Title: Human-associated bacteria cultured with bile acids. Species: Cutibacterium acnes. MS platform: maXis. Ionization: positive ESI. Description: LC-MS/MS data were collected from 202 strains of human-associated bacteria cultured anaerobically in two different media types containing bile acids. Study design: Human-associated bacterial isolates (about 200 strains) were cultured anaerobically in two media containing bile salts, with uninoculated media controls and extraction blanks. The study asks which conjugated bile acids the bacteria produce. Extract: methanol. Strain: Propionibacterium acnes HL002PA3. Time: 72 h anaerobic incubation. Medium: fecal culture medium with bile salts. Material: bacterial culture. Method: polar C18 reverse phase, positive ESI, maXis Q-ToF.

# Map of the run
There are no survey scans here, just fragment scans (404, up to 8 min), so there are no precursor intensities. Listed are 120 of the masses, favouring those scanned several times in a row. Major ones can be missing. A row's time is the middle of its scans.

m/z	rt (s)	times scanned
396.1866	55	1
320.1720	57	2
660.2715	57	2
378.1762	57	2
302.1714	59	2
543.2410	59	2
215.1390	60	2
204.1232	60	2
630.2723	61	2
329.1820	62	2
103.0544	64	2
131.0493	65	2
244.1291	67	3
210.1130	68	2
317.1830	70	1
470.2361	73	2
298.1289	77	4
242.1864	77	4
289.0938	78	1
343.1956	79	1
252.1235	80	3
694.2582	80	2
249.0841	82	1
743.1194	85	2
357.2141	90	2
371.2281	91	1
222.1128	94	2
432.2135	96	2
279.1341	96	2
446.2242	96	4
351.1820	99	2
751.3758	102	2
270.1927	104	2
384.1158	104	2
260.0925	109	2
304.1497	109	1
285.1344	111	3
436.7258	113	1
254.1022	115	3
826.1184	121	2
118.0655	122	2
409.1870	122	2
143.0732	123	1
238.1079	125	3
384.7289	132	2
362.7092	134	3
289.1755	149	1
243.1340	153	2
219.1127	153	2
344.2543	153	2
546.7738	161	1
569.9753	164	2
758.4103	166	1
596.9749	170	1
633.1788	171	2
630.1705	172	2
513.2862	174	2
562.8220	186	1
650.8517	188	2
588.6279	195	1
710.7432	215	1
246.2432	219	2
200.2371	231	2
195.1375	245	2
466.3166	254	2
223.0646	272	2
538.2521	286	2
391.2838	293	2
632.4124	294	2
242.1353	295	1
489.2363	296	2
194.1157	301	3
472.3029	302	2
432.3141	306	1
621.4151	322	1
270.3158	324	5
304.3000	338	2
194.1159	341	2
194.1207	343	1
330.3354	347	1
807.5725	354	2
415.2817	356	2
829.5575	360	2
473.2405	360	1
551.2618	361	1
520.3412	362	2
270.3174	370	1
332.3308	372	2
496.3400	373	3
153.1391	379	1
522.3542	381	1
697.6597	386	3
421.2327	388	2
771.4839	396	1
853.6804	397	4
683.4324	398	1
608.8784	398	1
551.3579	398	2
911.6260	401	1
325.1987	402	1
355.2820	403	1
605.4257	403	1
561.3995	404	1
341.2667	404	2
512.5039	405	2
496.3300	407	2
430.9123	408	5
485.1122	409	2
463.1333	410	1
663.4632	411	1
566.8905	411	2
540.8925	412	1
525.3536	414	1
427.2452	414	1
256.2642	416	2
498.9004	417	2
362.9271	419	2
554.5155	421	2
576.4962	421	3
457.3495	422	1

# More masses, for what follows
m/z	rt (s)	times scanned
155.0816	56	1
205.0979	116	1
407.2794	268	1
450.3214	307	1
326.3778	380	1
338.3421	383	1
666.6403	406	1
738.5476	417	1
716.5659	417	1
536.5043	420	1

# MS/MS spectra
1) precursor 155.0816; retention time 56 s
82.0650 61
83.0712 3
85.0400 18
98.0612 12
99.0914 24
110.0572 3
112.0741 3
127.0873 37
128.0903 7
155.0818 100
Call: [M+H]+ of C7H10N2O2; probably Cyclo-prolylglycine, O=C1NCC(=O)N2CCCC12 or a near isomer.
Annotated peaks:
  82.0650 C5H8N+ (loss of C2H3NO2)
  85.0400 C3H5N2O+ (loss of C4H6O)
  98.0612 C5H8NO+ (loss of C2H3NO)
  99.0914 C5H11N2+ (loss of C2O2)
  127.0873 C6H11N2O+ (loss of CO)
  155.0818 C7H11N2O2+ (precursor)

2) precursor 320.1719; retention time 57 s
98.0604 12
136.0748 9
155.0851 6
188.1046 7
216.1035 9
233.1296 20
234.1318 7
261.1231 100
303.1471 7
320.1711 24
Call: [M+H]+ of C15H21N5O3; a weak lead is N=C(N)NCCCC1NC(=O)C(Cc2ccc(O)cc2)NC1=O or something close to it.
Annotated peaks:
  98.0604 C5H8NO+
  155.0851 C12H11+
  216.1035 C13H14NO2+
  233.1296 C13H17N2O2+ (loss of C2H5N3O)
  261.1231 C14H17N2O3+ (loss of CH5N3)
  303.1471 C15H19N4O3+ (loss of NH3)
  320.1711 C15H22N5O3+ (precursor)

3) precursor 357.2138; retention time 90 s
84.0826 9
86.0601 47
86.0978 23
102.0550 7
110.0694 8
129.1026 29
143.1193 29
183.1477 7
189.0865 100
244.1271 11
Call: [M+H]+ of C16H28N4O5; a weak lead is Ile-Pro-Gln, CCC(C)C(N)C(=O)N1CCCC1C(=O)NC(CCC(N)=O)C(=O)O or something close to it. This scan alone may not settle the call.
Annotated peaks:
  86.0601 C4H8NO+
  102.0550 C4H8NO2+
  129.1026 C6H13N2O+
  189.0865 C7H13N2O4+
Structure candidates for C16H28N4O5 [M+H]+, most likely first:
  Ile-Pro-Gln, CCC(C)C(N)C(=O)N1CCCC1C(=O)NC(CCC(N)=O)C(=O)O 0.31
  Leu-Pro-Gln, CC(C)CC(N)C(=O)N1CCCC1C(=O)NC(CCC(N)=O)C(=O)O 0.16
  something else 0.53

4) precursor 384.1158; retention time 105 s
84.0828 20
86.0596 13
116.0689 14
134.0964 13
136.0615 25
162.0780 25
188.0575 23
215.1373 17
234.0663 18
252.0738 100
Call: [M+H]+ of C14H17N5O8; best candidate, uncertain: S-N6-succinyladenosine, O=C(O)CC(Nc1ncnc2c1ncn2C1OC(CO)C(O)C1O)C(=O)O.
Annotated peaks:
  86.0596 C4H8NO+
  134.0964 C9H12N+
  162.0780 C7H8N5+
  188.0575 C8H6N5O+
  252.0738 C9H10N5O4+
Structure candidates for C14H17N5O8 [M+H]+, most likely first:
  S-N6-succinyladenosine, O=C(O)CC(Nc1ncnc2c1ncn2C1OC(CO)C(O)C1O)C(=O)O 0.61
  something else 0.39

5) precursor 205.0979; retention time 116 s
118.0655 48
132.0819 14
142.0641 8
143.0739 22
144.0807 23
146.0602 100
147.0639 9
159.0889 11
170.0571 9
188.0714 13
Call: Level 2: Tryptophan | C11H12N2O2 | [M+H]+ | NC(Cc1c[nH]c2ccccc12)C(=O)O.
Annotated peaks:
  118.0655 C8H8N+ from *c1c[nH]c2ccccc12
  132.0819 C9H10N+ from *Cc1c[nH]c2ccccc12
  143.0739 C10H9N+•
  144.0807 C10H10N+ (loss of CH3NO2)
  146.0602 C9H8NO+ (loss of C2H5NO)
  188.0714 C11H10NO2+ (loss of NH3)

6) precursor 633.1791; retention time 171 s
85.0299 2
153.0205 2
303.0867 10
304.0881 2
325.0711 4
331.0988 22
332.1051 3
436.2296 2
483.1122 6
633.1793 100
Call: [M+Na]+ of C28H34O15; probably Hesperidin, COc1ccc(C2CC(=O)c3c(O)cc(OC4OC(COC5OC(C)C(O)C(O)C5O)C(O)C(O)C4O)cc3O2)cc1O or a near isomer. Likely class: Flavonoids.
Annotated peaks:
  303.0867 C16H15O6+
  325.0711 C18H13O6+
  633.1793 C28H34NaO15+ (precursor)
Structure candidates for C28H34O15 [M+Na]+, most likely first:
  Hesperidin, COc1ccc(C2CC(=O)c3c(O)cc(OC4OC(COC5OC(C)C(O)C(O)C5O)C(O)C(O)C4O)cc3O2)cc1O 0.30
  Neohesperidin, COc1ccc(C2CC(=O)c3c(O)cc(OC4OC(CO)C(O)C(O)C4OC4OC(C)C(O)C(O)C4O)cc3O2)cc1O 0.10
  COc1cc(C2CC(=O)c3c(O)cc(OC4OC(CO)C(O)C(O)C4OC4OC(C)C(O)C(O)C4O)cc3O2)ccc1O 0.04
  something else 0.56

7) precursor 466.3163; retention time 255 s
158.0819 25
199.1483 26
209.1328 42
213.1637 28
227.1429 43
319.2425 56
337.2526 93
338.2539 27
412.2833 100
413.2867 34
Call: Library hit: glycocholic acid; C26H43NO6; [M+H]+; C1(C(C)CCC(O)=NCC(=O)O)CCC2C3C(O)CC4CC(O)CCC4(C)C3CC(O)C12C.
Annotated peaks:
  158.0819 C7H12NO3+ from *C(C)CCC(O)=NCC(=O)O
  199.1483 C15H19+
  209.1328 C16H17+
  213.1637 C16H21+
  227.1429 C16H19O+
  319.2425 C24H31+
  337.2526 C24H33O+

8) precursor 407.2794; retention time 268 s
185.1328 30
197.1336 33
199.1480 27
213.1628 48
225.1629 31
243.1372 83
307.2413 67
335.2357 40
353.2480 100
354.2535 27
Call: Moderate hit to 3-alpha-7-beta-12-keto, CC(CCC(=O)O)C1CCC2C3C(O)CC4CC(O)CCC4(C)C3CC(=O)C12C; C24H38O5 as [M+H]+. The formula is firmer than the structure.
Annotated peaks:
  185.1328 C14H17+
  197.1336 C15H17+
  199.1480 C15H19+
  307.2413 C23H31+
  335.2357 C24H31O+
  353.2480 C24H33O2+ (loss of 3 H2O)

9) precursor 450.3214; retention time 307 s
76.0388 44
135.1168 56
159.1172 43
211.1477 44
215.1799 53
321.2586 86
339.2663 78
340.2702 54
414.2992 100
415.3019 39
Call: [M+H]+ of C26H43NO5: Glycoursodeoxycholic acid, CC(CCC(=O)NCC(=O)O)C1CCC2C3C(O)CC4CC(O)CCC4(C)C3CCC12C, or an isomer much like it.
Annotated peaks:
  76.0388 C2H6NO2+
  135.1168 C10H15+
  159.1172 C12H15+
  211.1477 C16H19+
  215.1799 C16H23+
  321.2586 C24H33+
  414.2992 C26H40NO3+ (loss of 2 H2O)
Structure candidates for C26H43NO5 [M+H]+, most likely first:
  Glycoursodeoxycholic acid, CC(CCC(=O)NCC(=O)O)C1CCC2C3C(O)CC4CC(O)CCC4(C)C3CCC12C 0.35
  glycodeoxycholic acid, CC(CCC(=O)NCC(=O)O)C1CCC2C3CCC4CC(O)CCC4(C)C3CC(O)C12C 0.10
  Glycohyodeoxycholic acid, CC(CCC(=O)NCC(=O)O)C1CCC2C3CC(O)C4CC(O)CCC4(C)C3CCC12C 0.05
  something else 0.50

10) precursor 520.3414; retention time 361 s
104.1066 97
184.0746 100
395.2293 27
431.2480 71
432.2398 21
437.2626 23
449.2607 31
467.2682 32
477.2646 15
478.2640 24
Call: Fragments are those of a lysophosphatidylcholine. Mass fits LPC 18:2, C26H50NO7P, as [M+H]+. The chain is known only by its carbons and double bonds.
Annotated peaks:
  104.1066 C5H14NO+
  184.0746 C5H15NO4P+

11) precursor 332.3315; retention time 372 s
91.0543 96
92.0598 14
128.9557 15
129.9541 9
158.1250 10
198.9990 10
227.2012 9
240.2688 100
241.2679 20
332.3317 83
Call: [M]+ of C23H42N; a weak lead is Benzyl-dimethyl-tetradecylammonium, CCCCCCCCCCCCCC[N+](C)(C)Cc1ccccc1 or something close to it. Likely class: Benzene and substituted derivatives. This scan alone may not settle the call.
Annotated peaks:
  91.0543 C7H7+
  240.2688 C16H34N+ (loss of C7H8)
  332.3317 C23H42N+ (precursor)

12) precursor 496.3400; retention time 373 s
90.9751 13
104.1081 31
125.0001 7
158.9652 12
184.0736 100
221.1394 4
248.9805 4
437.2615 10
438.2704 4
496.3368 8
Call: Lipid: LPC 16:0 (C24H50NO7P, [M+H]+). The spectrum gives chain length, not branching or attachment site.
Annotated peaks:
  104.1081 C5H14NO+
  125.0001 C2H6O4P+
  184.0736 C5H15NO4P+
  496.3368 C24H51NO7P+ (precursor)

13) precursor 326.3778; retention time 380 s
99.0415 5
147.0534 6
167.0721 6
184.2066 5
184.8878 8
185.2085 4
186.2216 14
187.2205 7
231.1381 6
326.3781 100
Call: [M]+ of C22H48N; a weak lead is Didecyl-dimethylammonium, CCCCCCCCCC[N+](C)(C)CCCCCCCCCC or something close to it.

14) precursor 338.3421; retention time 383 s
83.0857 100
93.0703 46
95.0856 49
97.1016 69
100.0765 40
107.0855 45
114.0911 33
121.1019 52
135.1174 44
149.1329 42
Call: Tentatively the lipid FA 22:1 amide (C22H43NO, [M+H]+).
Annotated peaks:
  83.0857 C6H11+
  93.0703 C7H9+
  95.0856 C7H11+
  97.1016 C7H13+
  100.0765 C5H10NO+
  107.0855 C8H11+
  114.0911 C6H12NO+
  121.1019 C9H13+
  135.1174 C10H15+
  149.1329 C11H17+

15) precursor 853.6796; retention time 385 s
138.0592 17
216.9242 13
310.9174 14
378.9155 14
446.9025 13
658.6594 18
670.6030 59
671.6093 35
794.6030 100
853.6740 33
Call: Likely the lipid SM 42:1;O3 (C47H95N2O7P, [M+Na]+). This scan alone may not settle the call.
Annotated peaks:
  794.6030 C44H86NNaO7P+ (loss of C3H9N)
  853.6740 C47H95N2NaO7P+ (precursor)

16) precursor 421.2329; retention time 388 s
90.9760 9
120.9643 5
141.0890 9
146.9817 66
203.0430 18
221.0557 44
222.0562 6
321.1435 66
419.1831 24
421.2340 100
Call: [M+Na]+ of C18H39O7P; best candidate, uncertain: Tri(butoxyethyl)phosphate, CCCCOCCOP(=O)(OCCOCCCC)OCCOCCCC. This scan alone may not settle the call.
Annotated peaks:
  141.0890 C6H14NaO2+
  146.9817 C2H5NaO4P+
  221.0557 C6H15NaO5P+
  321.1435 C12H27NaO6P+
  421.2340 C18H39NaO7P+ (precursor)
Structure candidates for C18H39O7P [M+Na]+, most likely first:
  Tri(butoxyethyl)phosphate, CCCCOCCOP(=O)(OCCOCCCC)OCCOCCCC 0.56
  something else 0.44

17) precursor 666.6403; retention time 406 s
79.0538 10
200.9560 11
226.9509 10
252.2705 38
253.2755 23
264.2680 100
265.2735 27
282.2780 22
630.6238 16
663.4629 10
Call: Likely the lipid Cer 42:1;O3 (C42H83NO4, [M+H]+).
Annotated peaks:
  79.0538 C6H7+
  252.2705 C17H34N+
  264.2680 C18H34N+
  282.2780 C18H36NO+

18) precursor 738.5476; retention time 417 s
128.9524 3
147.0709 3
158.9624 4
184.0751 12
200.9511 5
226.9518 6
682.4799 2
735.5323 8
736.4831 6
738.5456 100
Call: [M+H]+ of PC O-34:5, C42H76NO7P (rule-based lipid annotation).
Annotated peaks:
  184.0751 C12H10NO+
  682.4799 C38H69NO7P+ (loss of C4H8)
  738.5456 C42H77NO7P+ (precursor)

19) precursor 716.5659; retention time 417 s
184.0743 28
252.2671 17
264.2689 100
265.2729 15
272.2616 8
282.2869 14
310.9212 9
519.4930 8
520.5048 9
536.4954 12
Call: [M+H]+ of HexCer 34:1;O3, C40H77NO9.
Annotated peaks:
  264.2689 C18H34N+
  519.4930 C38H63+
  536.4954 C38H64O+•

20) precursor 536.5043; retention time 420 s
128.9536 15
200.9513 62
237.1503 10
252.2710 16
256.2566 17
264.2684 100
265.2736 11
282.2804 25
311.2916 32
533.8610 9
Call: Lipid: Cer 18:1;O2/16:1 (C34H65NO3, [M+H]+).
Annotated peaks:
  237.1503 C14H21O3+
  264.2684 C18H34N+
  282.2804 C18H36NO+

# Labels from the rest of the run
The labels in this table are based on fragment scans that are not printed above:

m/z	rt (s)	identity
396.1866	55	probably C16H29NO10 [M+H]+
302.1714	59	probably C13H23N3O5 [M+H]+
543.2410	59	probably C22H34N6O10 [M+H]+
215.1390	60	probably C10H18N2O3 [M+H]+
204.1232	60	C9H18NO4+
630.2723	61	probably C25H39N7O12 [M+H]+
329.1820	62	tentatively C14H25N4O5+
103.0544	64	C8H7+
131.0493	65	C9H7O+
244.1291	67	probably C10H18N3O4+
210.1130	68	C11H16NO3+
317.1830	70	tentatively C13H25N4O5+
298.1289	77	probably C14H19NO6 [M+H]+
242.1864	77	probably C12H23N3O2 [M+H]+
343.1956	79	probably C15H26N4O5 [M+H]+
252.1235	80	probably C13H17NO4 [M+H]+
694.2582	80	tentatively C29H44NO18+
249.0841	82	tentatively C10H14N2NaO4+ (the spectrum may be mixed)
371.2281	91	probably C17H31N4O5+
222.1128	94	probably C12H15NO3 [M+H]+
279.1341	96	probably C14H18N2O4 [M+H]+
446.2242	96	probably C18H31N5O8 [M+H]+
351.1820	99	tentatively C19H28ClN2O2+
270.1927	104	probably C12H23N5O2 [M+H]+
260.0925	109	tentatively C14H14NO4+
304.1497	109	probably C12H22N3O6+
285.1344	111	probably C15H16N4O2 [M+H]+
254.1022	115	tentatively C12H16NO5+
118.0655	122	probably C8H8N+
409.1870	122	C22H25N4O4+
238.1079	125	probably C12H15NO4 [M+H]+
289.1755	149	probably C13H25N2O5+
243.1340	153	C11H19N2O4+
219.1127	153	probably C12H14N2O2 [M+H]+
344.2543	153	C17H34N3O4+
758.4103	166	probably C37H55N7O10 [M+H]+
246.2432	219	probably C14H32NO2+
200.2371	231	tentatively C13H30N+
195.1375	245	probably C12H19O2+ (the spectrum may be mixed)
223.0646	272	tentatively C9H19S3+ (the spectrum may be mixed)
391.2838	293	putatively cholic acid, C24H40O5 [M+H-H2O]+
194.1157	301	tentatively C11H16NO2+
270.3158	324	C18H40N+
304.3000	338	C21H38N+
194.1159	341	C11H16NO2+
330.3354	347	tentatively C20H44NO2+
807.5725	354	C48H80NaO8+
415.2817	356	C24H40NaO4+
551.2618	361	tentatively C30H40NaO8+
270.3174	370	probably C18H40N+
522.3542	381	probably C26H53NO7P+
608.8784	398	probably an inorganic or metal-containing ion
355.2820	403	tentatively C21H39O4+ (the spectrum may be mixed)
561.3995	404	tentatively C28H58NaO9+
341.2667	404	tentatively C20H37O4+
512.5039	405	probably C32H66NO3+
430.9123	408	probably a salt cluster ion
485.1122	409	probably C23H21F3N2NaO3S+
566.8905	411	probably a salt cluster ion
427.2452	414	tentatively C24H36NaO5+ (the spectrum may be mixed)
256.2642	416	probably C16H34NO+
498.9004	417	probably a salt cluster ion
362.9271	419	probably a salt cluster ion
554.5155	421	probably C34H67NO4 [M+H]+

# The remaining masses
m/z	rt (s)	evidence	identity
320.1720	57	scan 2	tentatively N=C(N)NCCCC1NC(=O)C(Cc2ccc(O)cc2)NC1=O or an isomer, C15H21N5O3 [M+H]+
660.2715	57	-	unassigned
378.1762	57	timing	probably [M+H-H2O]+ of the molecule that gives 396.1866 (C16H29NO10)
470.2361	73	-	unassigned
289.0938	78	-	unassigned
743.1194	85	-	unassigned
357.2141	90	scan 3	tentatively Ile-Pro-Gln or an isomer, C16H28N4O5 [M+H]+
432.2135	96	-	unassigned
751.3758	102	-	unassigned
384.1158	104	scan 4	tentatively S-N6-succinyladenosine, C14H17N5O8 [M+H]+
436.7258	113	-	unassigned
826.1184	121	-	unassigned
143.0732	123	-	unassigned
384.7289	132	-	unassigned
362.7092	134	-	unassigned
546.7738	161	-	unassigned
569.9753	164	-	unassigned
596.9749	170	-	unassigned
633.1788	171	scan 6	likely Hesperidin or an isomer, C28H34O15 [M+Na]+
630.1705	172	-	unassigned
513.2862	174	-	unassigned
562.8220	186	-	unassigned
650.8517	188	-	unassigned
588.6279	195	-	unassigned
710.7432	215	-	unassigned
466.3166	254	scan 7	putatively glycocholic acid, C26H43NO6 [M+H]+
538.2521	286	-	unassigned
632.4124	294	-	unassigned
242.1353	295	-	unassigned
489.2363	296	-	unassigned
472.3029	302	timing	probably [M+Na]+ of the molecule that gives 450.3214 (Glycoursodeoxycholic acid or an isomer)
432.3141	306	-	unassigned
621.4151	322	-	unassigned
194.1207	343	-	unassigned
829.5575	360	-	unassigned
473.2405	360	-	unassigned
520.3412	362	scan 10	LPC 18:2, C26H50NO7P [M+H]+
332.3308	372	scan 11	tentatively Benzyl-dimethyl-tetradecylammonium or an isomer, C23H42N [M]+, usually a lab contaminant
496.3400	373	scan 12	LPC 16:0, C24H50NO7P [M+H]+
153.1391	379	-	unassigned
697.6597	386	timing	probably [2M+Na]+ of the molecule that gives 338.3421 (tentatively FA 22:1 amide), usually a lab contaminant
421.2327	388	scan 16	tentatively Tri(butoxyethyl)phosphate, C18H39O7P [M+Na]+, usually a lab contaminant
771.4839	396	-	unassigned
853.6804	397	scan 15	likely SM 42:1;O3, C47H95N2O7P [M+Na]+
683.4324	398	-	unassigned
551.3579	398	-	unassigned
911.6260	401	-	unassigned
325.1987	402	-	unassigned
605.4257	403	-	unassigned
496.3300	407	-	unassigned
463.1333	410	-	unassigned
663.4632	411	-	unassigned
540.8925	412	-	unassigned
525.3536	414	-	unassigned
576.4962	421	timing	probably [M+Na]+ of the molecule that gives 554.5155 (C34H67NO4)
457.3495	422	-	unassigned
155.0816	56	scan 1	likely Cyclo-prolylglycine or an isomer, C7H10N2O2 [M+H]+
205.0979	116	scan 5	putatively Tryptophan, C11H12N2O2 [M+H]+
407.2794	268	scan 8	tentatively 3-alpha-7-beta-12-keto or an isomer, C24H38O5 [M+H]+
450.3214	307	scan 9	Glycoursodeoxycholic acid or an isomer, C26H43NO5 [M+H]+
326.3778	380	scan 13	tentatively Didecyl-dimethylammonium or an isomer, C22H48N [M]+, usually a lab contaminant
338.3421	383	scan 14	tentatively FA 22:1 amide, C22H43NO [M+H]+, usually a lab contaminant
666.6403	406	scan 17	likely Cer 42:1;O3, C42H83NO4 [M+H]+
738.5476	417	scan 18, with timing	PC O-34:5, C42H76NO7P [M+H]+, though it may just be [M+Na]+ of the molecule that gives 716.5659 (HexCer 34:1;O3)
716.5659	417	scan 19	HexCer 34:1;O3, C40H77NO9 [M+H]+
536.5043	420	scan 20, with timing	Cer 18:1;O2/16:1, C34H65NO3 [M+H]+, though it may just be [M+H-H2O]+ of the molecule that gives 554.5155 (C34H67NO4)

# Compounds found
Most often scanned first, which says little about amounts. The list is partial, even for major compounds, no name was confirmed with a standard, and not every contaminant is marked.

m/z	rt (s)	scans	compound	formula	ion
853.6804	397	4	likely SM 42:1;O3	C47H95N2O7P	[M+Na]+
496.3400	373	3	LPC 16:0	C24H50NO7P	[M+H]+
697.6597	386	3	tentatively FA 22:1 amide, usually a lab contaminant	C22H43NO	probably [2M+Na]+
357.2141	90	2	tentatively Ile-Pro-Gln or an isomer	C16H28N4O5	[M+H]+
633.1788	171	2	likely Hesperidin or an isomer	C28H34O15	[M+Na]+
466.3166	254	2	putatively glycocholic acid	C26H43NO6	[M+H]+
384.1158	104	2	tentatively S-N6-succinyladenosine	C14H17N5O8	[M+H]+
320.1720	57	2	tentatively N=C(N)NCCCC1NC(=O)C(Cc2ccc(O)cc2)NC1=O or an isomer	C15H21N5O3	[M+H]+
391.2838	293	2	putatively cholic acid	C24H40O5	[M+H-H2O]+
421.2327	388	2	tentatively Tri(butoxyethyl)phosphate, usually a lab contaminant	C18H39O7P	[M+Na]+
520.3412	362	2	LPC 18:2	C26H50NO7P	[M+H]+
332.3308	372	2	tentatively Benzyl-dimethyl-tetradecylammonium or an isomer, usually a lab contaminant	C23H42N	[M]+
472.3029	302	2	Glycoursodeoxycholic acid or an isomer	C26H43NO5	probably [M+Na]+
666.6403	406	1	likely Cer 42:1;O3	C42H83NO4	[M+H]+
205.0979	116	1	putatively Tryptophan	C11H12N2O2	[M+H]+
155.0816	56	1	likely Cyclo-prolylglycine or an isomer	C7H10N2O2	[M+H]+
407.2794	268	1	tentatively 3-alpha-7-beta-12-keto or an isomer	C24H38O5	[M+H]+
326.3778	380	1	tentatively Didecyl-dimethylammonium or an isomer, usually a lab contaminant	C22H48N	[M]+
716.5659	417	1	HexCer 34:1;O3	C40H77NO9	[M+H]+